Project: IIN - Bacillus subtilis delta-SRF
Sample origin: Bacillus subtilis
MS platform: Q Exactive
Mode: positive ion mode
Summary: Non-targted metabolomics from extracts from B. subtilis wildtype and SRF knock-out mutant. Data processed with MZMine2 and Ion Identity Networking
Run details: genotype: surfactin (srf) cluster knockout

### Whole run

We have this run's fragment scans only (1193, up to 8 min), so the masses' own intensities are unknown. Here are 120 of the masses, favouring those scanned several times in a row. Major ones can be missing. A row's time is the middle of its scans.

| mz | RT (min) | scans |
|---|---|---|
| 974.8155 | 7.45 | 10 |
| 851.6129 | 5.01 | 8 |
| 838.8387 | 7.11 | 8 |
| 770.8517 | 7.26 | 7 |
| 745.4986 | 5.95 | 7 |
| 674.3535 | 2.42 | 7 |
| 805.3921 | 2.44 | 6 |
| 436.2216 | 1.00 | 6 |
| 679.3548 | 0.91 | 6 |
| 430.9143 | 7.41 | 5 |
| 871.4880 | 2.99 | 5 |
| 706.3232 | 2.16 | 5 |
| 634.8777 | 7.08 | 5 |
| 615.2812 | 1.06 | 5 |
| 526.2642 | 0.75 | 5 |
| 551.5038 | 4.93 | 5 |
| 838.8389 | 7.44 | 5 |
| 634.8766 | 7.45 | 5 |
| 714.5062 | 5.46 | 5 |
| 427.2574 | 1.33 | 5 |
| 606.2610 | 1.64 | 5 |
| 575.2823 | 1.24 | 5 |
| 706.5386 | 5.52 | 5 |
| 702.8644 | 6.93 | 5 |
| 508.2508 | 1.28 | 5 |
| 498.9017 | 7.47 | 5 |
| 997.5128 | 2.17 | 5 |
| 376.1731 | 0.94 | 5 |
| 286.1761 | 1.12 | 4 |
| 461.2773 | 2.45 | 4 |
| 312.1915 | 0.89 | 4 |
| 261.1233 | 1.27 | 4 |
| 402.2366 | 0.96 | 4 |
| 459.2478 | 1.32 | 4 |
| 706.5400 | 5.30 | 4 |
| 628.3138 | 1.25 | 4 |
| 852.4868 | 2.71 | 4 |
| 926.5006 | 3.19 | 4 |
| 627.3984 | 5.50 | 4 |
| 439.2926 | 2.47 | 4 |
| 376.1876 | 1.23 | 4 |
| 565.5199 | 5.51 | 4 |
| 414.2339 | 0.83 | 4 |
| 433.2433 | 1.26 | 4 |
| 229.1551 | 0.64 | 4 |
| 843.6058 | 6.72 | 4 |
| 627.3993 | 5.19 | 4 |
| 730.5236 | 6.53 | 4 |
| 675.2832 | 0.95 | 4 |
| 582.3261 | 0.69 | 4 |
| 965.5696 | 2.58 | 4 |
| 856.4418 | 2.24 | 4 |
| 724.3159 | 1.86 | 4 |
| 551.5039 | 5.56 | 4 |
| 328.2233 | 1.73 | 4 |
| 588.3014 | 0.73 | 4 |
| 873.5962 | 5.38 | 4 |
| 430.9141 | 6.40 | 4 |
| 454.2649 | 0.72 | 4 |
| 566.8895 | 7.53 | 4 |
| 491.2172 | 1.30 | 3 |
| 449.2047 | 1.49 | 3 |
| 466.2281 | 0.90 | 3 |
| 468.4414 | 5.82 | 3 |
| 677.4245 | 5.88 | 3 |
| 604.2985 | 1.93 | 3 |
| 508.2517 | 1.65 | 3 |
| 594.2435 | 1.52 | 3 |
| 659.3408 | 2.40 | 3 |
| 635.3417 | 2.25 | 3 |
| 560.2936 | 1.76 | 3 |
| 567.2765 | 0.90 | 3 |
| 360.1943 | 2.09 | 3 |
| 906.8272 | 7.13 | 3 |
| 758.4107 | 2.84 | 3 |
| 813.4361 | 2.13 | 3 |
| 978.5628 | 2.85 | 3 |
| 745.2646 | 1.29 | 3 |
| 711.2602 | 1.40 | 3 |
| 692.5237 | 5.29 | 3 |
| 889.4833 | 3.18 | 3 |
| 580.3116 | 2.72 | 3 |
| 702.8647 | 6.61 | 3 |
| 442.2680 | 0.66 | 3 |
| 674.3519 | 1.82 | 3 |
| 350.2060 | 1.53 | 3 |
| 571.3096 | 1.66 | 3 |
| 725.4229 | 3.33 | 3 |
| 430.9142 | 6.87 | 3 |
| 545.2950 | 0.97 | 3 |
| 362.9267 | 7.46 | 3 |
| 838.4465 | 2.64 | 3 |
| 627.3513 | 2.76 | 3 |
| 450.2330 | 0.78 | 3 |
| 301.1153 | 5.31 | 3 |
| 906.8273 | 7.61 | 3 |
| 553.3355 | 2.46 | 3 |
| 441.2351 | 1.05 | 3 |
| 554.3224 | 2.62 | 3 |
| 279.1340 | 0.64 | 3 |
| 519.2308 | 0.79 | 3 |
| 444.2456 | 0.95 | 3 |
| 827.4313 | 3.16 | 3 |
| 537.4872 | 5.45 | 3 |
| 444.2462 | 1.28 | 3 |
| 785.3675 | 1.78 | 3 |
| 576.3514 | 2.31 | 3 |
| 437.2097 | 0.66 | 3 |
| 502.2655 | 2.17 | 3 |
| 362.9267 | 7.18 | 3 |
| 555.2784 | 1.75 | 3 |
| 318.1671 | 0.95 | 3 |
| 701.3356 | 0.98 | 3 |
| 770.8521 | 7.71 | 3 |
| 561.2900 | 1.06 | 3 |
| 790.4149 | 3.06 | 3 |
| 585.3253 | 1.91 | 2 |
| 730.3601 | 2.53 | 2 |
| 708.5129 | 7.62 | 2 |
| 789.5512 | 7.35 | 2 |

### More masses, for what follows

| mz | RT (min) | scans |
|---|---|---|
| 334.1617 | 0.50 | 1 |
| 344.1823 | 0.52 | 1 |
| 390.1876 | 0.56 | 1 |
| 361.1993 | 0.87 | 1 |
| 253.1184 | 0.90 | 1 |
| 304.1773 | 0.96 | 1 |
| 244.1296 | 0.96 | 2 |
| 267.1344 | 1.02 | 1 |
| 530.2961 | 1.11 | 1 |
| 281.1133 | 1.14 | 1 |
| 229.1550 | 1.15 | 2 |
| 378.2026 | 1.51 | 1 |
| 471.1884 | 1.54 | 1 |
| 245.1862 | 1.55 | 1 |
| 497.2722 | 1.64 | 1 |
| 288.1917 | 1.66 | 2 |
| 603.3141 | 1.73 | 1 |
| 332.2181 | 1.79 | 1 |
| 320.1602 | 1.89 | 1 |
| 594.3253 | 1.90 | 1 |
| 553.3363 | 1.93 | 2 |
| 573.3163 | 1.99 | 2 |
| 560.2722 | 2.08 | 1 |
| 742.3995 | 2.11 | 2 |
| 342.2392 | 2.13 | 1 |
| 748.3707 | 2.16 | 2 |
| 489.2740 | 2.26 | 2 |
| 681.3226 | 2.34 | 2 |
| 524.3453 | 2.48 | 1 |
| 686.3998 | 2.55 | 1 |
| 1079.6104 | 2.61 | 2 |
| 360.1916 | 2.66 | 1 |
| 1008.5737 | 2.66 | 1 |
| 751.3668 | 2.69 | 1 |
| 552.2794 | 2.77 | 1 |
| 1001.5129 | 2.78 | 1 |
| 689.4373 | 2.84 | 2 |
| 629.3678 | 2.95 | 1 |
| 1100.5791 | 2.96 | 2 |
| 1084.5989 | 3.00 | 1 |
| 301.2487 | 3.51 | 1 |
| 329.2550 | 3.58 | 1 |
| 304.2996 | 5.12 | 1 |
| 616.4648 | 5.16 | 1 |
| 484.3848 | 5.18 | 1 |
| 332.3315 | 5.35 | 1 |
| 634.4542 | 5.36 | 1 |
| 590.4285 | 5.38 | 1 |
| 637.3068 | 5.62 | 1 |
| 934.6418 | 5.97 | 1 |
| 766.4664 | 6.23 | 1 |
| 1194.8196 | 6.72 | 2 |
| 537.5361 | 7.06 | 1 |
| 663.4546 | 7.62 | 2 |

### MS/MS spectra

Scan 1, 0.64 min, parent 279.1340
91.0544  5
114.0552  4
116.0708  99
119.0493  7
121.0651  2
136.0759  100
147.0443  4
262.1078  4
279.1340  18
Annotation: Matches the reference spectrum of tyrosyl-proline. Formula C14H18N2O4, ion [M+H]+, structure NC(Cc1ccc(O)cc1)C(=O)N1CCCC1C(=O)O. Class: Organic acids and derivatives > Carboxylic acids and derivatives.
Peak assignments:
- 91.0544 C7H7+ benzyl/tropylium
- 114.0552 C5H8NO2+ from *N1CCCC1C(=O)O
- 116.0708 C5H10NO2+ from *N1CCCC1C(=O)O
- 119.0493 C8H7O+ (loss of C6H12N2O3)
- 121.0651 C8H9O+ (loss of C6H10N2O3)
- 136.0759 C8H10NO+ tyrosine immonium
- 147.0443 C9H7O2+ (loss of C5H12N2O2)
- 262.1078 C14H16NO4+ (loss of NH3)
- 279.1340 precursor

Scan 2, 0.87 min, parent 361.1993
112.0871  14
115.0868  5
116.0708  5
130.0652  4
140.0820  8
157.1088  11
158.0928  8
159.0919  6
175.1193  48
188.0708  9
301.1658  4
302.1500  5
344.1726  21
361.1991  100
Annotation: [M+H]+ of C17H24N6O3; a weak lead is N=C(N)NCCCC(N)C(=O)NC(Cc1c[nH]c2ccccc12)C(=O)O or something close to it. Class: Carboxylic acids and derivatives.
Peak assignments:
- 112.0871 C5H10N3+
- 115.0868 C5H11N2O+
- 116.0708 C5H10NO2+
- 130.0652 C9H8N+
- 140.0820 C6H10N3O+
- 157.1088 C6H13N4O+
- 158.0928 C6H12N3O2+
- 159.0919 C10H11N2+
- 175.1193 C6H15N4O2+ (loss of C11H10N2O)
- 188.0708 C11H10NO2+ (loss of C6H15N5O)
- 301.1658 C16H21N4O2+ (loss of CH4N2O)
- 302.1500 C16H20N3O3+ (loss of CH5N3)
- 344.1726 C17H22N5O3+ (loss of NH3)
- 361.1991 precursor

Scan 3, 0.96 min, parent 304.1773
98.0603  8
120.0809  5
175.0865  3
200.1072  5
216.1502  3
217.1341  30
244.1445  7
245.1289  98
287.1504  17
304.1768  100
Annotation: Likely N=C(N)NCCCC1NC(=O)C(Cc2ccccc2)NC1=O or a close isomer (C15H21N5O2, [M+H]+). Class: Carboxylic acids and derivatives.
Peak assignments:
- 98.0603 C5H8NO+
- 120.0809 C8H10N+ (loss of C7H12N4O2)
- 200.1072 C13H14NO+ (loss of C2H8N4O)
- 217.1341 C13H17N2O+ (loss of C2H5N3O)
- 244.1445 C14H18N3O+ (loss of CH4N2O)
- 245.1289 C14H17N2O2+ (loss of CH5N3)
- 287.1504 C15H19N4O2+ (loss of NH3)
- 304.1768 precursor

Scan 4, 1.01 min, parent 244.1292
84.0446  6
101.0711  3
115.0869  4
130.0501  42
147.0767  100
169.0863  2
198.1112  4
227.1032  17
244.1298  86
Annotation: [M+H]+ of C10H17N3O4; a weak lead is Pro-Gln, NC(=O)CCC(NC(=O)C1CCCN1)C(=O)O or something close to it. Class: Carboxylic acids and derivatives.
Peak assignments:
- 84.0446 C4H6NO+ (loss of C6H12N2O3)
- 130.0501 C5H8NO3+ (loss of C5H10N2O)
- 147.0767 C5H11N2O3+ (loss of C5H7NO)
- 227.1032 C10H15N2O4+ (loss of NH3)
- 244.1298 precursor

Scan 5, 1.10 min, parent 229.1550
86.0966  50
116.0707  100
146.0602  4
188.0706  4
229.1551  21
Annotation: [M+H]+ of C11H20N2O3; a weak lead is H-Ile-Pro-OH, CCC(C)C(N)C(=O)N1CCCC1C(=O)O or something close to it. Class: Carboxylic acids and derivatives.
Peak assignments:
- 86.0966 C5H12N+ (loss of C6H9NO3)
- 116.0707 C5H10NO2+ (loss of C6H11NO)
- 229.1551 precursor
Ranked candidates for C11H20N2O3 [M+H]+:
- H-Ile-Pro-OH, CCC(C)C(N)C(=O)N1CCCC1C(=O)O: 42%
- Leucylproline, CC(C)CC(N)C(=O)N1CCCC1C(=O)O: 16%
- none of these: 42%

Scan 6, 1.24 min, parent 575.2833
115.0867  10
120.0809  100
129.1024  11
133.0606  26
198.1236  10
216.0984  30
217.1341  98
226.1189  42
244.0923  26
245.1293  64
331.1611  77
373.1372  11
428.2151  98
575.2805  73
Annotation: [M+H]+ of C27H38N6O8; a weak lead is NC(=O)CCC(NC(=O)C1CCCN1C(=O)C1CCCN1C(=O)C(N)Cc1ccccc1)C(=O)NC(CO)C(=O)O or something close to it. Class: Polypeptides.
Peak assignments:
- 115.0867 C5H11N2O+
- 120.0809 C8H10N+
- 129.1024 C6H13N2O+
- 133.0606 C4H9N2O3+
- 198.1236 C9H16N3O2+
- 216.0984 C8H14N3O4+
- 217.1341 C13H17N2O+
- 226.1189 C10H16N3O3+
- 244.0923 C9H14N3O5+
- 245.1293 C14H17N2O2+
- 331.1611 C13H23N4O6+
- 373.1372 C14H21N4O8+
- 428.2151 C18H30N5O7+ (loss of C9H9NO)
- 575.2805 precursor

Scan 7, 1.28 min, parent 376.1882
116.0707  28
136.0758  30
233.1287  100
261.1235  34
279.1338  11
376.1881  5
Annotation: Likely Pro-Tyr-Pro, O=C(NC(Cc1ccc(O)cc1)C(=O)N1CCCC1C(=O)O)C1CCCN1 or a close isomer (C19H25N3O5, [M+H]+).
Peak assignments:
- 116.0707 C5H10NO2+
- 136.0758 C8H10NO+
- 233.1287 C13H17N2O2+ (loss of C6H9NO3)
- 261.1235 C14H17N2O3+ (loss of C5H9NO2)
- 279.1338 C14H19N2O4+ (loss of C5H7NO)
- 376.1881 precursor

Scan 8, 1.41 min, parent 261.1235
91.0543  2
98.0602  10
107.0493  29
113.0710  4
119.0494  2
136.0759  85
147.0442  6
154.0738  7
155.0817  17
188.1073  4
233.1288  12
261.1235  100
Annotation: C14H16N2O3, seen as [M+H]+. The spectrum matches cyclo(tyrosyl-prolyl), O=C1C(Cc2ccc(O)cc2)N=C(O)C2CCCN12 (MSI level 2). A positional isomer or stereoisomer could give the same spectrum. Class: Organic acids and derivatives / Carboxylic acids and derivatives.
Peak assignments:
- 98.0602 C5H8NO+ (loss of C9H9NO2)
- 107.0493 C7H7O+ hydroxybenzyl
- 113.0710 C5H9N2O+ (loss of C9H8O2)
- 119.0494 C8H7O+ (loss of C6H10N2O2)
- 136.0759 C8H10NO+ tyrosine immonium
- 147.0442 C9H7O2+ (loss of C5H10N2O)
- 155.0817 C7H11N2O2+ from *C1N=C(O)C2CCCN2C1=O
- 188.1073 C12H14NO+ (loss of C2H3NO2)
- 233.1288 C13H17N2O2+ (loss of CO)
- 261.1235 precursor

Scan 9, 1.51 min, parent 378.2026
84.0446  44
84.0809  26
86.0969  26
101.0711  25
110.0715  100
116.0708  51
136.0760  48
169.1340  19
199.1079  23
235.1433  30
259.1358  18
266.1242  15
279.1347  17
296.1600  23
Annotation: [M+H]+ of C19H27N3O5; a weak lead is Tyr-Val-Pro, CC(C)C(NC(=O)C(N)Cc1ccc(O)cc1)C(=O)N1CCCC1C(=O)O or something close to it. Class: Carboxylic acids and derivatives.
Peak assignments:
- 84.0446 C4H6NO+
- 84.0809 C5H10N+
- 86.0969 C5H12N+
- 101.0711 C4H9N2O+
- 110.0715 C5H8N3+
- 116.0708 C5H10NO2+
- 136.0760 C8H10NO+
- 169.1340 C9H17N2O+
- 199.1079 C9H15N2O3+ (loss of C10H13NO2)
- 279.1347 C14H19N2O4+ (loss of C5H9NO)
- 296.1600 C14H22N3O4+ (loss of C5H6O)
Ranked candidates for C19H27N3O5 [M+H]+:
- Tyr-Val-Pro, CC(C)C(NC(=O)C(N)Cc1ccc(O)cc1)C(=O)N1CCCC1C(=O)O: 10%
- Val-Tyr-Pro, CC(C)C(N)C(=O)NC(Cc1ccc(O)cc1)C(=O)N1CCCC1C(=O)O: 9%
- none of these: 81%

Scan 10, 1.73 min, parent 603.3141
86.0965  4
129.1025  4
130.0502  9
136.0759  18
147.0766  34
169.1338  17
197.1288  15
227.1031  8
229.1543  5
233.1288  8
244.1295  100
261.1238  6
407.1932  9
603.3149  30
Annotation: Likely CC(C)C(N)C(=O)N1CCCC1C(=O)NC(Cc1ccc(O)cc1)C(=O)N1CCCC1C(=O)NC(CCC(N)=O)C(=O)O or a close isomer (C29H42N6O8, [M+H]+). Class: Polypeptides.
Peak assignments:
- 86.0965 C5H12N+
- 129.1025 C6H13N2O+
- 130.0502 C5H8NO3+
- 136.0759 C8H10NO+
- 147.0766 C5H11N2O3+
- 169.1338 C9H17N2O+
- 197.1288 C10H17N2O2+
- 227.1031 C10H15N2O4+
- 229.1543 C11H21N2O3+
- 233.1288 C13H17N2O2+
- 244.1295 C10H18N3O4+
- 261.1238 C14H17N2O3+
- 407.1932 C19H27N4O6+ (loss of C10H16N2O2)
- 603.3149 precursor

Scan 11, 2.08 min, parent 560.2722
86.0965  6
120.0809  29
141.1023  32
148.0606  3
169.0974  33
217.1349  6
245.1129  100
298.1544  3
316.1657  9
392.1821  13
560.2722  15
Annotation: Likely CC(N)C(=O)N1CCCC1C(=O)NC(Cc1ccccc1)C(=O)N1CCCC1C(=O)NC(CCC(=O)O)C(=O)O or a close isomer (C27H37N5O8, [M+H]+). Class: Polypeptides.
Peak assignments:
- 86.0965 C5H12N+
- 120.0809 C8H10N+
- 141.1023 C7H13N2O+
- 169.0974 C8H13N2O2+
- 217.1349 C13H17N2O+
- 245.1129 C10H17N2O5+
- 316.1657 C17H22N3O3+
- 392.1821 C19H26N3O6+ (loss of C8H12N2O2)
- 560.2722 precursor

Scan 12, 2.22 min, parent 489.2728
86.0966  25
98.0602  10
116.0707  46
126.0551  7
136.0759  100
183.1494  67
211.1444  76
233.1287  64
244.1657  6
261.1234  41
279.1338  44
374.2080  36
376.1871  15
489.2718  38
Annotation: [M+H]+ of C25H36N4O6; a weak lead is CC(C)CC(N)C(=O)N1CCCC1C(=O)NC(Cc1ccc(O)cc1)C(=O)N1CCCC1C(=O)O or something close to it. Class: Polypeptides.
Peak assignments:
- 86.0966 C5H12N+
- 98.0602 C5H8NO+
- 116.0707 C5H10NO2+
- 126.0551 C6H8NO2+
- 136.0759 C8H10NO+
- 183.1494 C10H19N2O+
- 211.1444 C11H19N2O2+
- 233.1287 C13H17N2O2+
- 244.1657 C11H22N3O3+
- 261.1234 C14H17N2O3+
- 279.1338 C14H19N2O4+
- 374.2080 C20H28N3O4+ (loss of C5H9NO2)
- 376.1871 C19H26N3O5+ (loss of C6H11NO)
- 489.2718 precursor

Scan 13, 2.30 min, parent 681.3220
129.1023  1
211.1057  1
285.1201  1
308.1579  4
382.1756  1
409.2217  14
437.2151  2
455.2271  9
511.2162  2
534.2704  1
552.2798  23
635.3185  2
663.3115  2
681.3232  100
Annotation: [M+Na]+ of C32H46N6O9; a weak lead is CC(NC(=O)C(N)C(C)C)C(=O)N1CCCC1C(=O)NC(Cc1ccccc1)C(=O)N1CCCC1C(=O)NC(CCC(=O)O)C(=O)O or something close to it.
Peak assignments:
- 552.2798 C27H39N5NaO6+ (loss of C5H7NO3)
- 635.3185 C31H44N6NaO7+ (loss of CH2O2)
- 663.3115 C32H44N6NaO8+ (loss of H2O)
- 681.3232 precursor
Ranked candidates for C32H46N6O9 [M+Na]+:
- CC(NC(=O)C(N)C(C)C)C(=O)N1CCCC1C(=O)NC(Cc1ccccc1)C(=O)N1CCCC1C(=O)NC(CCC(=O)O)C(=O)O: 35%
- none of these: 65%

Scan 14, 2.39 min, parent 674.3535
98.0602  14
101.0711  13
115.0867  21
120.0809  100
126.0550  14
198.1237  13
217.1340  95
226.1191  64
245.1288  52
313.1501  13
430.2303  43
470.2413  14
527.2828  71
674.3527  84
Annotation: Likely CC(C)C(NC(=O)C(CO)NC(=O)C(CCC(N)=O)NC(=O)C1CCCN1C(=O)C1CCCN1C(=O)C(N)Cc1ccccc1)C(=O)O or a close isomer (C32H47N7O9, [M+H]+). Class: Polypeptides.
Peak assignments:
- 98.0602 C5H8NO+
- 101.0711 C4H9N2O+
- 115.0867 C5H11N2O+
- 120.0809 C8H10N+
- 126.0550 C6H8NO2+
- 198.1237 C9H16N3O2+
- 217.1340 C13H17N2O+
- 226.1191 C10H16N3O3+
- 245.1288 C14H17N2O2+
- 430.2303 C18H32N5O7+
- 527.2828 C23H39N6O8+ (loss of C9H9NO)
- 674.3527 precursor

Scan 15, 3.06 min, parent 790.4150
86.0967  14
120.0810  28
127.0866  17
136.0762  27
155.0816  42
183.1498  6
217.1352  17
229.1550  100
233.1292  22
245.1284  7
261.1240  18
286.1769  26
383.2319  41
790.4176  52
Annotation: Likely CCC(C)C(NC(=O)C1CCCN1C(=O)CNC(=O)C1CCCN1C(=O)C(Cc1ccccc1)NC(=O)C1CCCN1C(=O)C(N)Cc1ccc(O)cc1)C(=O)O or a close isomer (C41H55N7O9, [M+H]+).
Peak assignments:
- 86.0967 C5H12N+
- 120.0810 C8H10N+
- 127.0866 C6H11N2O+
- 136.0762 C8H10NO+
- 155.0816 C7H11N2O2+
- 183.1498 C10H19N2O+
- 229.1550 C11H21N2O3+
- 233.1292 C13H17N2O2+
- 245.1284 C14H17N2O2+
- 261.1240 C14H17N2O3+
- 790.4176 precursor

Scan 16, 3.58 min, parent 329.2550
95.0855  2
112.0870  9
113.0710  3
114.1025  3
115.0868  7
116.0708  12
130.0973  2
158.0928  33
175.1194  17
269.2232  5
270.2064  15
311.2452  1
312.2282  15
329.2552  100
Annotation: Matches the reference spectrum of C10:0 N-Acyl Arginine. Formula C16H32N4O3, ion [M+H]+, structure CCCCCCCCCC(=O)NC(CCCN=C(N)N)C(=O)O.
Peak assignments:
- 95.0855 C7H11+
- 112.0870 C5H10N3+
- 113.0710 C5H9N2O+
- 114.1025 C5H12N3+
- 115.0868 C5H11N2O+
- 116.0708 C5H10NO2+
- 130.0973 C5H12N3O+ (loss of C11H21NO2)
- 158.0928 C6H12N3O2+ from *C(CCCN=C(N)N)C(=O)O
- 175.1194 C6H15N4O2+ from *NC(CCCN=C(N)N)C(=O)O
- 269.2232 C15H29N2O2+ (loss of CH4N2O)
- 270.2064 C15H28NO3+ from *CCCC(NC(=O)CCCCCCCCC)C(=O)O
- 311.2452 C16H31N4O2+ (loss of H2O)
- 312.2282 C16H30N3O3+ (loss of NH3)
- 329.2552 precursor

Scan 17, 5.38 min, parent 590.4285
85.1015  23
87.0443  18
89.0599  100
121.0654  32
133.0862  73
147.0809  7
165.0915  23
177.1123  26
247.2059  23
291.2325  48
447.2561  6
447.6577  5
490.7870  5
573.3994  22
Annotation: [M+NH4]+ of C31H56O9; a weak lead is CCCCCCCCCc1ccc(OCCOCCOCCOCCOCCOCCOCCOCCO)cc1 or something close to it. Class: Phenol ethers.
Peak assignments:
- 85.1015 C6H13+
- 87.0443 C4H7O2+
- 121.0654 C8H9O+
- 147.0809 C10H11O+
- 165.0915 C10H13O2+
- 247.2059 C17H27O+
- 291.2325 C19H31O2+
- 573.3994 C31H57O9+ (loss of NH3)
Ranked candidates for C31H56O9 [M+NH4]+:
- CCCCCCCCCc1ccc(OCCOCCOCCOCCOCCOCCOCCOCCO)cc1: 30%
- CCCCCCC(C)(C)c1ccc(OCCOCCOCCOCCOCCOCCOCCOCCO)cc1: 20%
- none of these: 50%

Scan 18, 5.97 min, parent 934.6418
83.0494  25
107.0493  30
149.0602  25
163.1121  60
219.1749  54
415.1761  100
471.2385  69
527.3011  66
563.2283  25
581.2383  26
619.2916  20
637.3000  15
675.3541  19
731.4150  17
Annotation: Likely CC(C)(C)c1cc(CCC(=O)OCC(CO)(COC(=O)CCc2cc(C(C)(C)C)c(O)c(C(C)(C)C)c2)COC(=O)CCc2cc(C(C)(C)C)c(O)c(C(C)(C)C)c2)cc(C(C)(C)C)c1O (C56H84O10, [M+NH4]+).
Peak assignments:
- 83.0494 C5H7O+
- 107.0493 C7H7O+ hydroxybenzyl
- 149.0602 C9H9O2+
- 163.1121 C11H15O+
- 219.1749 C15H23O+ from *Cc1cc(C(C)(C)C)c(O)c(C(C)(C)C)c1
- 415.1761 C23H27O7+
- 471.2385 C27H35O7+
- 527.3011 C31H43O7+
- 581.2383 C32H37O10+
- 637.3000 C36H45O10+
Ranked candidates for C56H84O10 [M+NH4]+:
- CC(C)(C)c1cc(CCC(=O)OCC(CO)(COC(=O)CCc2cc(C(C)(C)C)c(O)c(C(C)(C)C)c2)COC(=O)CCc2cc(C(C)(C)C)c(O)c(C(C)(C)C)c2)cc(C(C)(C)C)c1O: 75%
- none of these: 25%

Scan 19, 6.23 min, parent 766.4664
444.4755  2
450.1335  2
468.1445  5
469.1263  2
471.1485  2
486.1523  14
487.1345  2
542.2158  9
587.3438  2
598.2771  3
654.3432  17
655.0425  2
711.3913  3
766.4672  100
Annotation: Likely Iscotrizinol, CCCCC(CC)COC(=O)c1ccc(Nc2nc(Nc3ccc(C(=O)NC(C)(C)C)cc3)nc(Nc3ccc(C(=O)OCC(CC)CCCC)cc3)n2)cc1 (C44H59N7O5, [M+H]+). Class: Benzene and substituted derivatives.
Peak assignments:
- 450.1335 C28H20NO5+
- 469.1263 C24H17N6O5+
- 486.1523 C24H20N7O5+
- 542.2158 C28H28N7O5+
- 598.2771 C32H36N7O5+ (loss of C12H24)
- 654.3432 C36H44N7O5+ (loss of C8H16)
- 766.4672 precursor
Ranked candidates for C44H59N7O5 [M+H]+:
- Iscotrizinol, CCCCC(CC)COC(=O)c1ccc(Nc2nc(Nc3ccc(C(=O)NC(C)(C)C)cc3)nc(Nc3ccc(C(=O)OCC(CC)CCCC)cc3)n2)cc1: 83%
- none of these: 17%

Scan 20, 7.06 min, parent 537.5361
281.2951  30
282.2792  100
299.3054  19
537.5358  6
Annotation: Likely N-[2-(hexadecanoylamino)ethyl]hexadecanamide, CCCCCCCCCCCCCCCC(=O)NCCNC(=O)CCCCCCCCCCCCCCC or a close isomer (C34H68N2O2, [M+H]+). Class: Fatty Acyls.
Peak assignments:
- 281.2951 C18H37N2+
- 282.2792 C18H36NO+
- 299.3054 C18H39N2O+
- 537.5358 precursor

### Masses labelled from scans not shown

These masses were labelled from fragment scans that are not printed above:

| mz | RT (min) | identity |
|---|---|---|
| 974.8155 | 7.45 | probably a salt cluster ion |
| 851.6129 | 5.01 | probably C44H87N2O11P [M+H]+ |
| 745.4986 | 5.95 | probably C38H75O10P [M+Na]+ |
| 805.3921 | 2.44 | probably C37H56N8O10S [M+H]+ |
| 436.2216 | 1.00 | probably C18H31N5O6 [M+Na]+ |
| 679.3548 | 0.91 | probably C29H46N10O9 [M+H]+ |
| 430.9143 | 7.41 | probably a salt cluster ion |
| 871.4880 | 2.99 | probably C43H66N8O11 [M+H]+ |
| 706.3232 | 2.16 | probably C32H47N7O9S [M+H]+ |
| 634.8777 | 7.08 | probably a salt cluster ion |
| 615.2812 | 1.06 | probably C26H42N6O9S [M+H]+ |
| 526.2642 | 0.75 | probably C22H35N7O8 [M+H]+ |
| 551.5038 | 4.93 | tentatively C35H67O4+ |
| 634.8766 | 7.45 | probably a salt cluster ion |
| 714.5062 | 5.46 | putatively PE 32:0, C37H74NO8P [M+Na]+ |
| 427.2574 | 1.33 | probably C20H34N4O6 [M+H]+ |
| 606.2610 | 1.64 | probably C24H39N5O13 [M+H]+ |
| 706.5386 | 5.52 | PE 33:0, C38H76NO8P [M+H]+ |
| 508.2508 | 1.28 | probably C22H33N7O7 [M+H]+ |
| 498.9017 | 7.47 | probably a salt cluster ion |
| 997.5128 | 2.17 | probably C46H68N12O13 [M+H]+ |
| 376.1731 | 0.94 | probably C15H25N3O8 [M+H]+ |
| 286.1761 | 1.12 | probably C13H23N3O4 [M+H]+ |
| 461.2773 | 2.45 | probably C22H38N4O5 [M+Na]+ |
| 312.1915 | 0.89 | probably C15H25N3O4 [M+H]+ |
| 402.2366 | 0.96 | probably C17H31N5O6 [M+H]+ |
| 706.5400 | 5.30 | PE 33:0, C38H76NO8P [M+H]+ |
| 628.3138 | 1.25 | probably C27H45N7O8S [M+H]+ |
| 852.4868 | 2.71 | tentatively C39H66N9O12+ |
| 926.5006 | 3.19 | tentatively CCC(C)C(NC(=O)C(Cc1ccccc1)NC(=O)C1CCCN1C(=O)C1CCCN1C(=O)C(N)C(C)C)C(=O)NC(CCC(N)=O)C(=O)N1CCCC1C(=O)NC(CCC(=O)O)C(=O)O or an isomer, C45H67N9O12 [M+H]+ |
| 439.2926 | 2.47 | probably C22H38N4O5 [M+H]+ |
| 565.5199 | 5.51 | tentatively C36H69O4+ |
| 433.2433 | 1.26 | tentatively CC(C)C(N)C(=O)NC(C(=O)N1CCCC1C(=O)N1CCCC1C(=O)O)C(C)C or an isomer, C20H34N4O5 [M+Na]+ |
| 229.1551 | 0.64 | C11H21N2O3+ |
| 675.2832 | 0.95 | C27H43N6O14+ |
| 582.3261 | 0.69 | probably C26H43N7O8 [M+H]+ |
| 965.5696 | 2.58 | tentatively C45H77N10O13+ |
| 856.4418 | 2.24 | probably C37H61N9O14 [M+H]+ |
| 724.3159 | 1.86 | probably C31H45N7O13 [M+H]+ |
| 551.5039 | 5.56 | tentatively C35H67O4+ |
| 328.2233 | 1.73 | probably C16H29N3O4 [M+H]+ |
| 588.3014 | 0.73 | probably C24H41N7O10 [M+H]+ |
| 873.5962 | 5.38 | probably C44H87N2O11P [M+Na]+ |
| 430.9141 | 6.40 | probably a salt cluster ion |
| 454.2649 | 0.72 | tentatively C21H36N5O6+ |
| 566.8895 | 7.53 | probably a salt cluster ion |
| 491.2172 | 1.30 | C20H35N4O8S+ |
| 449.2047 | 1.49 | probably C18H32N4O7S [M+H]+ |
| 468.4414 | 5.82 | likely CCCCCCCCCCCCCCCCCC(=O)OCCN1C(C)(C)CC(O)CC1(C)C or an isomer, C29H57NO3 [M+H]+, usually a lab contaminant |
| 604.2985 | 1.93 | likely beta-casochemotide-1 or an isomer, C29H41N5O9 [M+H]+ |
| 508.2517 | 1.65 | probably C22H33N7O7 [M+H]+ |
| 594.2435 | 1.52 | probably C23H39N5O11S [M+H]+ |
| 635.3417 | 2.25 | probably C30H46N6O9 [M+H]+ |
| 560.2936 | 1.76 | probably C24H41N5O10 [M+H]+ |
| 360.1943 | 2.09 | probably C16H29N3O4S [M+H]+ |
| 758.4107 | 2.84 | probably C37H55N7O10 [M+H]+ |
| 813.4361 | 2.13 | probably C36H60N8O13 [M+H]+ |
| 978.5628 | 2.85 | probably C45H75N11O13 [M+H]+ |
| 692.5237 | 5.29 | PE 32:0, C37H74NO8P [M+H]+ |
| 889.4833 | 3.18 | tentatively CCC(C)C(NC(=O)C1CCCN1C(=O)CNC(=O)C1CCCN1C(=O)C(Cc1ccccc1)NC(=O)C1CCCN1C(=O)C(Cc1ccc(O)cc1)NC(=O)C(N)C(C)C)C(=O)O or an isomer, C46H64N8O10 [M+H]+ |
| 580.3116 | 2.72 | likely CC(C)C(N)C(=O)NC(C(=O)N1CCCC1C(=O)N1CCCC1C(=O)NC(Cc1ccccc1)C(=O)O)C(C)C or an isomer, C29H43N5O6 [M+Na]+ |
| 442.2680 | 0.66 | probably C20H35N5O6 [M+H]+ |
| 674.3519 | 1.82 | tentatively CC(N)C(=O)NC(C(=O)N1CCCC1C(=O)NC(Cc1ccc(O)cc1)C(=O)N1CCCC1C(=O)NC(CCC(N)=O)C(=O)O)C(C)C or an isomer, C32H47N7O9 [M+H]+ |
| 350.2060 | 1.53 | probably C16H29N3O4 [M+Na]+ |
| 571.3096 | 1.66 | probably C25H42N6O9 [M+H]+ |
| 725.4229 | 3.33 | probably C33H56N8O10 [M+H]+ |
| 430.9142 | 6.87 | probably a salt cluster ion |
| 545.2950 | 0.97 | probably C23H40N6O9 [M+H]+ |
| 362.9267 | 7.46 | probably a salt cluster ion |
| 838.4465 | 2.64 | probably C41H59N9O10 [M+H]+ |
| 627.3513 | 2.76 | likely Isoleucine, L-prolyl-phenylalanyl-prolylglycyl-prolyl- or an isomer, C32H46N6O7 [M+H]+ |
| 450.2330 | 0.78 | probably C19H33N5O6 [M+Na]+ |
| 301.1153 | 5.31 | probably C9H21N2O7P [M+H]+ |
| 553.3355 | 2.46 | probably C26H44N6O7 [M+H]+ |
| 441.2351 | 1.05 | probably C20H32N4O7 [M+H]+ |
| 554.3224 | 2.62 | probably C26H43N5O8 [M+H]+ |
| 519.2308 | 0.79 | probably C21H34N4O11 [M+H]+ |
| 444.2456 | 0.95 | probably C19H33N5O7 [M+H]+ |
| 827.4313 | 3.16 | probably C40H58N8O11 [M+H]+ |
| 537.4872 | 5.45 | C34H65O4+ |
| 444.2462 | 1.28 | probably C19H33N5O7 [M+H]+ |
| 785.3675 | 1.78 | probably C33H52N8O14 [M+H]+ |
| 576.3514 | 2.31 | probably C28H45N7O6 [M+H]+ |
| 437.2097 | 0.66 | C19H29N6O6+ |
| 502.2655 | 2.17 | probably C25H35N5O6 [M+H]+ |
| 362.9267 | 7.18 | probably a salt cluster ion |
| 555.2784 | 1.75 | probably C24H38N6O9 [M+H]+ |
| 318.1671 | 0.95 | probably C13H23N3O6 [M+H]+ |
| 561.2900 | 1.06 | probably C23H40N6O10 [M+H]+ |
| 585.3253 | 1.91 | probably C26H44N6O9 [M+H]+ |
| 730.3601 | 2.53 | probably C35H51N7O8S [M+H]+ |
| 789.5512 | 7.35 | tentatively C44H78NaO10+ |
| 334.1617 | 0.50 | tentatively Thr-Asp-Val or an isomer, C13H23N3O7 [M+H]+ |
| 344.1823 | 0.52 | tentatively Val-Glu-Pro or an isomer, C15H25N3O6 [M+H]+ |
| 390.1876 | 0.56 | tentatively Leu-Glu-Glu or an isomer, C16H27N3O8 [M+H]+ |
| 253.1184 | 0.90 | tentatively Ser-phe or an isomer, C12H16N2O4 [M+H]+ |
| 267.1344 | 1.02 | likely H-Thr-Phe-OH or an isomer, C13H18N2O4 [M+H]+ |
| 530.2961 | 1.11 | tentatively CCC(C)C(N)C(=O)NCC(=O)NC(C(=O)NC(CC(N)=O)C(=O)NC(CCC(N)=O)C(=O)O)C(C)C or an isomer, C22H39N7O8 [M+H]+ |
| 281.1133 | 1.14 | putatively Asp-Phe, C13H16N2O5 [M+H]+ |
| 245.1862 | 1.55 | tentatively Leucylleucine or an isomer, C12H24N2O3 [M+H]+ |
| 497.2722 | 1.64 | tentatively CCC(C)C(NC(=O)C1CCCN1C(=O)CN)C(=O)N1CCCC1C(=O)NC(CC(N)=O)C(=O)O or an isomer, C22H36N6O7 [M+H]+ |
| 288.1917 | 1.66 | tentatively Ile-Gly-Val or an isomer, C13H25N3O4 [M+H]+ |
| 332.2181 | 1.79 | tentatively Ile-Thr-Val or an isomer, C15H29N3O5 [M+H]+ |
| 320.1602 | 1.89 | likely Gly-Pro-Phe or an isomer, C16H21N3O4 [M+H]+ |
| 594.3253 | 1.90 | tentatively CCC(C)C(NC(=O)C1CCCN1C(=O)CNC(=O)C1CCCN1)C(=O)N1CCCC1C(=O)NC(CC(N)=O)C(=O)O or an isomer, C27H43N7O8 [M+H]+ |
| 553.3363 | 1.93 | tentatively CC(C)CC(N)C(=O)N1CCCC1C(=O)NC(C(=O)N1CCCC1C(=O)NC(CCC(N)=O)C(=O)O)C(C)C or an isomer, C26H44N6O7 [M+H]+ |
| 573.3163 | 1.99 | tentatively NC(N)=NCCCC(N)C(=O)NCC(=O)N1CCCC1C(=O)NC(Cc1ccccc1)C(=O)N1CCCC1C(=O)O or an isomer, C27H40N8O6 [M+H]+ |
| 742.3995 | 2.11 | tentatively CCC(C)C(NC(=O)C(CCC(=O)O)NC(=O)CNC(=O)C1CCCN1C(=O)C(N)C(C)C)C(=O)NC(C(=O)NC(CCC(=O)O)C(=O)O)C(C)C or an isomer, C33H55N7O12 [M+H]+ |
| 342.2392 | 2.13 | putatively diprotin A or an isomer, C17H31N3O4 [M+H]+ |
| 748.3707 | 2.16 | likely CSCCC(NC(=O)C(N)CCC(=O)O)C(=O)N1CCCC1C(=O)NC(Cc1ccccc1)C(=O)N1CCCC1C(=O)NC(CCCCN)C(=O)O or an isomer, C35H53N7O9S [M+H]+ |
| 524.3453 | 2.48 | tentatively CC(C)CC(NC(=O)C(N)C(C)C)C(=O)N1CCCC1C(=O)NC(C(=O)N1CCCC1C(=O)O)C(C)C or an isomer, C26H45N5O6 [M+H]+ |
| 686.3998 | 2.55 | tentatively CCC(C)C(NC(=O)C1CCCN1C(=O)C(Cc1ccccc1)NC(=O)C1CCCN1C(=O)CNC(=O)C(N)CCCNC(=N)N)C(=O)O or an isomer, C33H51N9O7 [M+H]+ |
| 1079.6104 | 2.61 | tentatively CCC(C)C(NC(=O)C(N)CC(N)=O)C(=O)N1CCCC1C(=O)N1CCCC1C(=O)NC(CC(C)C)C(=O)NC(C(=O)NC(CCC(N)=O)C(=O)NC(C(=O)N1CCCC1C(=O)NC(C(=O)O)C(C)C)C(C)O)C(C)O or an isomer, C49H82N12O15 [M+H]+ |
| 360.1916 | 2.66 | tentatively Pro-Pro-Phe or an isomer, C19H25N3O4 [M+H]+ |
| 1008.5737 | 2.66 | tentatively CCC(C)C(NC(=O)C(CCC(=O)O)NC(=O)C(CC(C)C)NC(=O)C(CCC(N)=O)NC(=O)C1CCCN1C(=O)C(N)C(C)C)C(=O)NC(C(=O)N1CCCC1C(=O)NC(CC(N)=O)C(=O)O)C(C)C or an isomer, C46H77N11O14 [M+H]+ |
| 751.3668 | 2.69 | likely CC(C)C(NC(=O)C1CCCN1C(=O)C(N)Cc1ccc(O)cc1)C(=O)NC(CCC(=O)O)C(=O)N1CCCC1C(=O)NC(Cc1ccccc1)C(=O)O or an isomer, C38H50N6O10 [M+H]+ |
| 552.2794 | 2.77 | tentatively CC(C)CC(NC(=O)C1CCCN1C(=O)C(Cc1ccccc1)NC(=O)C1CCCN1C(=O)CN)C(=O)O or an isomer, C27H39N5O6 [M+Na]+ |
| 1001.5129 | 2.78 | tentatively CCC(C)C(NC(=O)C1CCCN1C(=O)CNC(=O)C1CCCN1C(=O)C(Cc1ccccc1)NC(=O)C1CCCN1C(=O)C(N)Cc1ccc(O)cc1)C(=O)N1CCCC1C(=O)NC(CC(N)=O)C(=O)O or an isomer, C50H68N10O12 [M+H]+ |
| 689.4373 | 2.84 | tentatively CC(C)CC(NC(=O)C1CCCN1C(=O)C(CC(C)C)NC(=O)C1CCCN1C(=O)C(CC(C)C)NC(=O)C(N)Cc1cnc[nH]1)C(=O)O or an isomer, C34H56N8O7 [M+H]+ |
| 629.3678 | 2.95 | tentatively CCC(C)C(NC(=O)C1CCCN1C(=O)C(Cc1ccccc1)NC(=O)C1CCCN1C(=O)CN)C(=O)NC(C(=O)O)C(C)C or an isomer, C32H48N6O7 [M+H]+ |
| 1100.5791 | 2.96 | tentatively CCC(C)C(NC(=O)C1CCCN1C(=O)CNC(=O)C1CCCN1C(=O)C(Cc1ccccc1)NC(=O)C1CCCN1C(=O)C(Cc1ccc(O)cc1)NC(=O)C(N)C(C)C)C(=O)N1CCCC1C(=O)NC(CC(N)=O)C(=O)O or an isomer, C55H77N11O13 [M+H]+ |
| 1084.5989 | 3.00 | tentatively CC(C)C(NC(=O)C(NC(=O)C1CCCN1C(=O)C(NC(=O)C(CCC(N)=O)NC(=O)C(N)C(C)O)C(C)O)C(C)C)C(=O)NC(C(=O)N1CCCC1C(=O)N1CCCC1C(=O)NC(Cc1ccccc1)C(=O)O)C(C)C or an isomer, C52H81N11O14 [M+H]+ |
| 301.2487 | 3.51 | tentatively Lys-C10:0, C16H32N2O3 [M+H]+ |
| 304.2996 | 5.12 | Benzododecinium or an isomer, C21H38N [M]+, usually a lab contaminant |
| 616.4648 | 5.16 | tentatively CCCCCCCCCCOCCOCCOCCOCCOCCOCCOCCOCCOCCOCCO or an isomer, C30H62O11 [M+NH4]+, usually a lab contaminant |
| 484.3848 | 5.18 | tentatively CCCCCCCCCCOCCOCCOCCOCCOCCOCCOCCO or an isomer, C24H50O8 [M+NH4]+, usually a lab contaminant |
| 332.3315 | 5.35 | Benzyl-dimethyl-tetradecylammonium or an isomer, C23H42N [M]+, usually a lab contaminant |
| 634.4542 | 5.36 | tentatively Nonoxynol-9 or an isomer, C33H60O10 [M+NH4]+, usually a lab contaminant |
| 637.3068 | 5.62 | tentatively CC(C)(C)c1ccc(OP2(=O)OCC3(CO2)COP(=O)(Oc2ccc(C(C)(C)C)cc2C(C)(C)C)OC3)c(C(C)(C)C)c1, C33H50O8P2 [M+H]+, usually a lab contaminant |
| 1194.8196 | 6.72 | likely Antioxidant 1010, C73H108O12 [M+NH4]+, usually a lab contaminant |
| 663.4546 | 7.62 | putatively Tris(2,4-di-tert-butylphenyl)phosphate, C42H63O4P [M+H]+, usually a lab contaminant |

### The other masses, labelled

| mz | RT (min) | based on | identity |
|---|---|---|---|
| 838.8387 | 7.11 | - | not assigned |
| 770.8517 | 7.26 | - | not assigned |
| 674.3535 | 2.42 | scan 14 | likely CC(C)C(NC(=O)C(CO)NC(=O)C(CCC(N)=O)NC(=O)C1CCCN1C(=O)C1CCCN1C(=O)C(N)Cc1ccccc1)C(=O)O or an isomer, C32H47N7O9 [M+H]+ |
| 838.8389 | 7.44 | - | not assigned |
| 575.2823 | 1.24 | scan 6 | tentatively NC(=O)CCC(NC(=O)C1CCCN1C(=O)C1CCCN1C(=O)C(N)Cc1ccccc1)C(=O)NC(CO)C(=O)O or an isomer, C27H38N6O8 [M+H]+ |
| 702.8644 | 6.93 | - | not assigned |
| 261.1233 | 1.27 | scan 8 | putatively cyclo(tyrosyl-prolyl), C14H16N2O3 [M+H]+ |
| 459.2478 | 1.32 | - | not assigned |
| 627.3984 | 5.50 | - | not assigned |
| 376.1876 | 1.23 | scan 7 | likely Pro-Tyr-Pro or an isomer, C19H25N3O5 [M+H]+ |
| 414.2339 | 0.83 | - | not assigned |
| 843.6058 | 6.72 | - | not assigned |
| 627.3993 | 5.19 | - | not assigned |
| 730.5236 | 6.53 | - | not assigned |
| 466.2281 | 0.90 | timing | probably [M+Na]+ of the molecule that gives 444.2456 (C19H33N5O7) |
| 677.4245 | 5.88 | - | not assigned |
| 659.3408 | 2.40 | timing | probably [M+H]+ of the molecule that gives 681.3226 (C32H46N6O9) |
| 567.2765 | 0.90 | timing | probably [M+Na]+ of the molecule that gives 545.2950 (C23H40N6O9) |
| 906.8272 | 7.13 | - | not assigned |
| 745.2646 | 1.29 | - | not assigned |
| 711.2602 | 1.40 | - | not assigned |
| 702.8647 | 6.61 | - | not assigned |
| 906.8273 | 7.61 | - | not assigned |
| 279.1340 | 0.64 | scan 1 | putatively tyrosyl-proline, C14H18N2O4 [M+H]+ |
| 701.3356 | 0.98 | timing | probably [M+Na]+ of the molecule that gives 679.3548 (C29H46N10O9) |
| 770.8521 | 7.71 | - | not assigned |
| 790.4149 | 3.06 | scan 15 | likely CCC(C)C(NC(=O)C1CCCN1C(=O)CNC(=O)C1CCCN1C(=O)C(Cc1ccccc1)NC(=O)C1CCCN1C(=O)C(N)Cc1ccc(O)cc1)C(=O)O or an isomer, C41H55N7O9 [M+H]+ |
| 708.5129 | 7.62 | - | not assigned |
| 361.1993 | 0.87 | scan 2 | tentatively N=C(N)NCCCC(N)C(=O)NC(Cc1c[nH]c2ccccc12)C(=O)O or an isomer, C17H24N6O3 [M+H]+ |
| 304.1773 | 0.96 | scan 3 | likely N=C(N)NCCCC1NC(=O)C(Cc2ccccc2)NC1=O or an isomer, C15H21N5O2 [M+H]+ |
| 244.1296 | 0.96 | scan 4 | tentatively Pro-Gln or an isomer, C10H17N3O4 [M+H]+ |
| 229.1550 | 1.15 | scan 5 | tentatively H-Ile-Pro-OH or an isomer, C11H20N2O3 [M+H]+ |
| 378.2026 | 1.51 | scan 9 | tentatively Tyr-Val-Pro or an isomer, C19H27N3O5 [M+H]+ |
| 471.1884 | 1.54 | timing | probably [M+Na]+ of the molecule that gives 449.2047 (C18H32N4O7S) |
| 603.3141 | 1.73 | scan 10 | likely CC(C)C(N)C(=O)N1CCCC1C(=O)NC(Cc1ccc(O)cc1)C(=O)N1CCCC1C(=O)NC(CCC(N)=O)C(=O)O or an isomer, C29H42N6O8 [M+H]+ |
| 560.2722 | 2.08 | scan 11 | likely CC(N)C(=O)N1CCCC1C(=O)NC(Cc1ccccc1)C(=O)N1CCCC1C(=O)NC(CCC(=O)O)C(=O)O or an isomer, C27H37N5O8 [M+H]+ |
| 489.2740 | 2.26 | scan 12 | tentatively CC(C)CC(N)C(=O)N1CCCC1C(=O)NC(Cc1ccc(O)cc1)C(=O)N1CCCC1C(=O)O or an isomer, C25H36N4O6 [M+H]+ |
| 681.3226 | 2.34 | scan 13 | tentatively CC(NC(=O)C(N)C(C)C)C(=O)N1CCCC1C(=O)NC(Cc1ccccc1)C(=O)N1CCCC1C(=O)NC(CCC(=O)O)C(=O)O or an isomer, C32H46N6O9 [M+Na]+ |
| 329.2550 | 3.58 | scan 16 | putatively C10:0 N-Acyl Arginine, C16H32N4O3 [M+H]+ |
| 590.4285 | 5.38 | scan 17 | tentatively CCCCCCCCCc1ccc(OCCOCCOCCOCCOCCOCCOCCOCCO)cc1 or an isomer, C31H56O9 [M+NH4]+, usually a lab contaminant |
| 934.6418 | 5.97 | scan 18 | likely CC(C)(C)c1cc(CCC(=O)OCC(CO)(COC(=O)CCc2cc(C(C)(C)C)c(O)c(C(C)(C)C)c2)COC(=O)CCc2cc(C(C)(C)C)c(O)c(C(C)(C)C)c2)cc(C(C)(C)C)c1O, C56H84O10 [M+NH4]+, usually a lab contaminant |
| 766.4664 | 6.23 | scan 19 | likely Iscotrizinol, C44H59N7O5 [M+H]+, usually a lab contaminant |
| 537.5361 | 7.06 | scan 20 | likely N-[2-(hexadecanoylamino)ethyl]hexadecanamide or an isomer, C34H68N2O2 [M+H]+, usually a lab contaminant |

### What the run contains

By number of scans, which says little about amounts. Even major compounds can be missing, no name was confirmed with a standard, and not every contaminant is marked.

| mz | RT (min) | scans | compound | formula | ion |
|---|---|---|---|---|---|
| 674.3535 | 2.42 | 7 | likely CC(C)C(NC(=O)C(CO)NC(=O)C(CCC(N)=O)NC(=O)C1CCCN1C(=O)C1CCCN1C(=O)C(N)Cc1ccccc1)C(=O)O or an isomer | C32H47N7O9 | [M+H]+ |
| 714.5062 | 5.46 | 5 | putatively PE 32:0 | C37H74NO8P | [M+Na]+ |
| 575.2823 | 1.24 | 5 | tentatively NC(=O)CCC(NC(=O)C1CCCN1C(=O)C1CCCN1C(=O)C(N)Cc1ccccc1)C(=O)NC(CO)C(=O)O or an isomer | C27H38N6O8 | [M+H]+ |
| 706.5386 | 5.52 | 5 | PE 33:0 | C38H76NO8P | [M+H]+ |
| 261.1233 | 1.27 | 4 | putatively cyclo(tyrosyl-prolyl) | C14H16N2O3 | [M+H]+ |
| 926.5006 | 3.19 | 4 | tentatively CCC(C)C(NC(=O)C(Cc1ccccc1)NC(=O)C1CCCN1C(=O)C1CCCN1C(=O)C(N)C(C)C)C(=O)NC(CCC(N)=O)C(=O)N1CCCC1C(=O)NC(CCC(=O)O)C(=O)O or an isomer | C45H67N9O12 | [M+H]+ |
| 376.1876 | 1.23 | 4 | likely Pro-Tyr-Pro or an isomer | C19H25N3O5 | [M+H]+ |
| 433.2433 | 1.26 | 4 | tentatively CC(C)C(N)C(=O)NC(C(=O)N1CCCC1C(=O)N1CCCC1C(=O)O)C(C)C or an isomer | C20H34N4O5 | [M+Na]+ |
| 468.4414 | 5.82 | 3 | likely CCCCCCCCCCCCCCCCCC(=O)OCCN1C(C)(C)CC(O)CC1(C)C or an isomer, usually a lab contaminant | C29H57NO3 | [M+H]+ |
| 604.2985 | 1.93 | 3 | likely beta-casochemotide-1 or an isomer | C29H41N5O9 | [M+H]+ |
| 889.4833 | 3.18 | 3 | tentatively CCC(C)C(NC(=O)C1CCCN1C(=O)CNC(=O)C1CCCN1C(=O)C(Cc1ccccc1)NC(=O)C1CCCN1C(=O)C(Cc1ccc(O)cc1)NC(=O)C(N)C(C)C)C(=O)O or an isomer | C46H64N8O10 | [M+H]+ |
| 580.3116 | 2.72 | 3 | likely CC(C)C(N)C(=O)NC(C(=O)N1CCCC1C(=O)N1CCCC1C(=O)NC(Cc1ccccc1)C(=O)O)C(C)C or an isomer | C29H43N5O6 | [M+Na]+ |
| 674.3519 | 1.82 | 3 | tentatively CC(N)C(=O)NC(C(=O)N1CCCC1C(=O)NC(Cc1ccc(O)cc1)C(=O)N1CCCC1C(=O)NC(CCC(N)=O)C(=O)O)C(C)C or an isomer | C32H47N7O9 | [M+H]+ |
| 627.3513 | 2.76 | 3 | likely Isoleucine, L-prolyl-phenylalanyl-prolylglycyl-prolyl- or an isomer | C32H46N6O7 | [M+H]+ |
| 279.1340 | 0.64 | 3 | putatively tyrosyl-proline | C14H18N2O4 | [M+H]+ |
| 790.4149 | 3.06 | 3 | likely CCC(C)C(NC(=O)C1CCCN1C(=O)CNC(=O)C1CCCN1C(=O)C(Cc1ccccc1)NC(=O)C1CCCN1C(=O)C(N)Cc1ccc(O)cc1)C(=O)O or an isomer | C41H55N7O9 | [M+H]+ |
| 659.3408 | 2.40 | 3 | tentatively CC(NC(=O)C(N)C(C)C)C(=O)N1CCCC1C(=O)NC(Cc1ccccc1)C(=O)N1CCCC1C(=O)NC(CCC(=O)O)C(=O)O or an isomer | C32H46N6O9 | probably [M+H]+ |
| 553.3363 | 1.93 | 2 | tentatively CC(C)CC(N)C(=O)N1CCCC1C(=O)NC(C(=O)N1CCCC1C(=O)NC(CCC(N)=O)C(=O)O)C(C)C or an isomer | C26H44N6O7 | [M+H]+ |
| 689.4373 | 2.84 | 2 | tentatively CC(C)CC(NC(=O)C1CCCN1C(=O)C(CC(C)C)NC(=O)C1CCCN1C(=O)C(CC(C)C)NC(=O)C(N)Cc1cnc[nH]1)C(=O)O or an isomer | C34H56N8O7 | [M+H]+ |
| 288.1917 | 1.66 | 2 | tentatively Ile-Gly-Val or an isomer | C13H25N3O4 | [M+H]+ |
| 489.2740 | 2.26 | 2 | tentatively CC(C)CC(N)C(=O)N1CCCC1C(=O)NC(Cc1ccc(O)cc1)C(=O)N1CCCC1C(=O)O or an isomer | C25H36N4O6 | [M+H]+ |
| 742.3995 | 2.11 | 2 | tentatively CCC(C)C(NC(=O)C(CCC(=O)O)NC(=O)CNC(=O)C1CCCN1C(=O)C(N)C(C)C)C(=O)NC(C(=O)NC(CCC(=O)O)C(=O)O)C(C)C or an isomer | C33H55N7O12 | [M+H]+ |
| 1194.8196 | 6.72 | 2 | likely Antioxidant 1010, usually a lab contaminant | C73H108O12 | [M+NH4]+ |
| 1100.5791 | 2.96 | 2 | tentatively CCC(C)C(NC(=O)C1CCCN1C(=O)CNC(=O)C1CCCN1C(=O)C(Cc1ccccc1)NC(=O)C1CCCN1C(=O)C(Cc1ccc(O)cc1)NC(=O)C(N)C(C)C)C(=O)N1CCCC1C(=O)NC(CC(N)=O)C(=O)O or an isomer | C55H77N11O13 | [M+H]+ |
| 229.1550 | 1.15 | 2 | tentatively H-Ile-Pro-OH or an isomer | C11H20N2O3 | [M+H]+ |
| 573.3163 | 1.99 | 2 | tentatively NC(N)=NCCCC(N)C(=O)NCC(=O)N1CCCC1C(=O)NC(Cc1ccccc1)C(=O)N1CCCC1C(=O)O or an isomer | C27H40N8O6 | [M+H]+ |
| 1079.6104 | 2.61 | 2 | tentatively CCC(C)C(NC(=O)C(N)CC(N)=O)C(=O)N1CCCC1C(=O)N1CCCC1C(=O)NC(CC(C)C)C(=O)NC(C(=O)NC(CCC(N)=O)C(=O)NC(C(=O)N1CCCC1C(=O)NC(C(=O)O)C(C)C)C(C)O)C(C)O or an isomer | C49H82N12O15 | [M+H]+ |
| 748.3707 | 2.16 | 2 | likely CSCCC(NC(=O)C(N)CCC(=O)O)C(=O)N1CCCC1C(=O)NC(Cc1ccccc1)C(=O)N1CCCC1C(=O)NC(CCCCN)C(=O)O or an isomer | C35H53N7O9S | [M+H]+ |
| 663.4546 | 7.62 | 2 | putatively Tris(2,4-di-tert-butylphenyl)phosphate, usually a lab contaminant | C42H63O4P | [M+H]+ |
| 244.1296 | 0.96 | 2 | tentatively Pro-Gln or an isomer | C10H17N3O4 | [M+H]+ |
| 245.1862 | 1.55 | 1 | tentatively Leucylleucine or an isomer | C12H24N2O3 | [M+H]+ |
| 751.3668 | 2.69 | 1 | likely CC(C)C(NC(=O)C1CCCN1C(=O)C(N)Cc1ccc(O)cc1)C(=O)NC(CCC(=O)O)C(=O)N1CCCC1C(=O)NC(Cc1ccccc1)C(=O)O or an isomer | C38H50N6O10 | [M+H]+ |
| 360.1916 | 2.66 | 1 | tentatively Pro-Pro-Phe or an isomer | C19H25N3O4 | [M+H]+ |
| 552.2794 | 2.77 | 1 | tentatively CC(C)CC(NC(=O)C1CCCN1C(=O)C(Cc1ccccc1)NC(=O)C1CCCN1C(=O)CN)C(=O)O or an isomer | C27H39N5O6 | [M+Na]+ |
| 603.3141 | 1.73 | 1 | likely CC(C)C(N)C(=O)N1CCCC1C(=O)NC(Cc1ccc(O)cc1)C(=O)N1CCCC1C(=O)NC(CCC(N)=O)C(=O)O or an isomer | C29H42N6O8 | [M+H]+ |
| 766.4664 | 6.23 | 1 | likely Iscotrizinol, usually a lab contaminant | C44H59N7O5 | [M+H]+ |
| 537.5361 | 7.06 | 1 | likely N-[2-(hexadecanoylamino)ethyl]hexadecanamide or an isomer, usually a lab contaminant | C34H68N2O2 | [M+H]+ |
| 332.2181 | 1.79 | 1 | tentatively Ile-Thr-Val or an isomer | C15H29N3O5 | [M+H]+ |
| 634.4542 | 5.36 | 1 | tentatively Nonoxynol-9 or an isomer, usually a lab contaminant | C33H60O10 | [M+NH4]+ |
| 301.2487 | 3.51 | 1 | tentatively Lys-C10:0 | C16H32N2O3 | [M+H]+ |
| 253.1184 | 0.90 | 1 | tentatively Ser-phe or an isomer | C12H16N2O4 | [M+H]+ |
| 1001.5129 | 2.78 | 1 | tentatively CCC(C)C(NC(=O)C1CCCN1C(=O)CNC(=O)C1CCCN1C(=O)C(Cc1ccccc1)NC(=O)C1CCCN1C(=O)C(N)Cc1ccc(O)cc1)C(=O)N1CCCC1C(=O)NC(CC(N)=O)C(=O)O or an isomer | C50H68N10O12 | [M+H]+ |
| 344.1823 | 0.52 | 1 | tentatively Val-Glu-Pro or an isomer | C15H25N3O6 | [M+H]+ |
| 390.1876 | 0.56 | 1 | tentatively Leu-Glu-Glu or an isomer | C16H27N3O8 | [M+H]+ |
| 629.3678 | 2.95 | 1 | tentatively CCC(C)C(NC(=O)C1CCCN1C(=O)C(Cc1ccccc1)NC(=O)C1CCCN1C(=O)CN)C(=O)NC(C(=O)O)C(C)C or an isomer | C32H48N6O7 | [M+H]+ |
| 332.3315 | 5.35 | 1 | Benzyl-dimethyl-tetradecylammonium or an isomer, usually a lab contaminant | C23H42N | [M]+ |
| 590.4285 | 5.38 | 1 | tentatively CCCCCCCCCc1ccc(OCCOCCOCCOCCOCCOCCOCCOCCO)cc1 or an isomer, usually a lab contaminant | C31H56O9 | [M+NH4]+ |
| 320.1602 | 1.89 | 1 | likely Gly-Pro-Phe or an isomer | C16H21N3O4 | [M+H]+ |
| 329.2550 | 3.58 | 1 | putatively C10:0 N-Acyl Arginine | C16H32N4O3 | [M+H]+ |
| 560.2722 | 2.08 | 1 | likely CC(N)C(=O)N1CCCC1C(=O)NC(Cc1ccccc1)C(=O)N1CCCC1C(=O)NC(CCC(=O)O)C(=O)O or an isomer | C27H37N5O8 | [M+H]+ |
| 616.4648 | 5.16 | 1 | tentatively CCCCCCCCCCOCCOCCOCCOCCOCCOCCOCCOCCOCCOCCO or an isomer, usually a lab contaminant | C30H62O11 | [M+NH4]+ |
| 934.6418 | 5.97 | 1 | likely CC(C)(C)c1cc(CCC(=O)OCC(CO)(COC(=O)CCc2cc(C(C)(C)C)c(O)c(C(C)(C)C)c2)COC(=O)CCc2cc(C(C)(C)C)c(O)c(C(C)(C)C)c2)cc(C(C)(C)C)c1O, usually a lab contaminant | C56H84O10 | [M+NH4]+ |
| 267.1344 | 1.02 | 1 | likely H-Thr-Phe-OH or an isomer | C13H18N2O4 | [M+H]+ |
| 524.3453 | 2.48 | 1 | tentatively CC(C)CC(NC(=O)C(N)C(C)C)C(=O)N1CCCC1C(=O)NC(C(=O)N1CCCC1C(=O)O)C(C)C or an isomer | C26H45N5O6 | [M+H]+ |
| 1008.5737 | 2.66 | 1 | tentatively CCC(C)C(NC(=O)C(CCC(=O)O)NC(=O)C(CC(C)C)NC(=O)C(CCC(N)=O)NC(=O)C1CCCN1C(=O)C(N)C(C)C)C(=O)NC(C(=O)N1CCCC1C(=O)NC(CC(N)=O)C(=O)O)C(C)C or an isomer | C46H77N11O14 | [M+H]+ |
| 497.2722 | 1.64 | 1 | tentatively CCC(C)C(NC(=O)C1CCCN1C(=O)CN)C(=O)N1CCCC1C(=O)NC(CC(N)=O)C(=O)O or an isomer | C22H36N6O7 | [M+H]+ |
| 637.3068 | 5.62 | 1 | tentatively CC(C)(C)c1ccc(OP2(=O)OCC3(CO2)COP(=O)(Oc2ccc(C(C)(C)C)cc2C(C)(C)C)OC3)c(C(C)(C)C)c1, usually a lab contaminant | C33H50O8P2 | [M+H]+ |
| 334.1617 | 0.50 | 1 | tentatively Thr-Asp-Val or an isomer | C13H23N3O7 | [M+H]+ |
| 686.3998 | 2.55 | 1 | tentatively CCC(C)C(NC(=O)C1CCCN1C(=O)C(Cc1ccccc1)NC(=O)C1CCCN1C(=O)CNC(=O)C(N)CCCNC(=N)N)C(=O)O or an isomer | C33H51N9O7 | [M+H]+ |
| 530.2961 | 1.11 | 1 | tentatively CCC(C)C(N)C(=O)NCC(=O)NC(C(=O)NC(CC(N)=O)C(=O)NC(CCC(N)=O)C(=O)O)C(C)C or an isomer | C22H39N7O8 | [M+H]+ |
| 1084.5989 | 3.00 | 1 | tentatively CC(C)C(NC(=O)C(NC(=O)C1CCCN1C(=O)C(NC(=O)C(CCC(N)=O)NC(=O)C(N)C(C)O)C(C)O)C(C)C)C(=O)NC(C(=O)N1CCCC1C(=O)N1CCCC1C(=O)NC(Cc1ccccc1)C(=O)O)C(C)C or an isomer | C52H81N11O14 | [M+H]+ |
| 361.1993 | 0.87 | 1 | tentatively N=C(N)NCCCC(N)C(=O)NC(Cc1c[nH]c2ccccc12)C(=O)O or an isomer | C17H24N6O3 | [M+H]+ |
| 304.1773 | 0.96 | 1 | likely N=C(N)NCCCC1NC(=O)C(Cc2ccccc2)NC1=O or an isomer | C15H21N5O2 | [M+H]+ |
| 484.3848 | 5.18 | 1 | tentatively CCCCCCCCCCOCCOCCOCCOCCOCCOCCOCCO or an isomer, usually a lab contaminant | C24H50O8 | [M+NH4]+ |
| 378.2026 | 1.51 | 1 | tentatively Tyr-Val-Pro or an isomer | C19H27N3O5 | [M+H]+ |
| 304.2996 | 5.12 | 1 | Benzododecinium or an isomer, usually a lab contaminant | C21H38N | [M]+ |
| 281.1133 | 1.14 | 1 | putatively Asp-Phe | C13H16N2O5 | [M+H]+ |
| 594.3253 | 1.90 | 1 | tentatively CCC(C)C(NC(=O)C1CCCN1C(=O)CNC(=O)C1CCCN1)C(=O)N1CCCC1C(=O)NC(CC(N)=O)C(=O)O or an isomer | C27H43N7O8 | [M+H]+ |
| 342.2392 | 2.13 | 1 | putatively diprotin A or an isomer | C17H31N3O4 | [M+H]+ |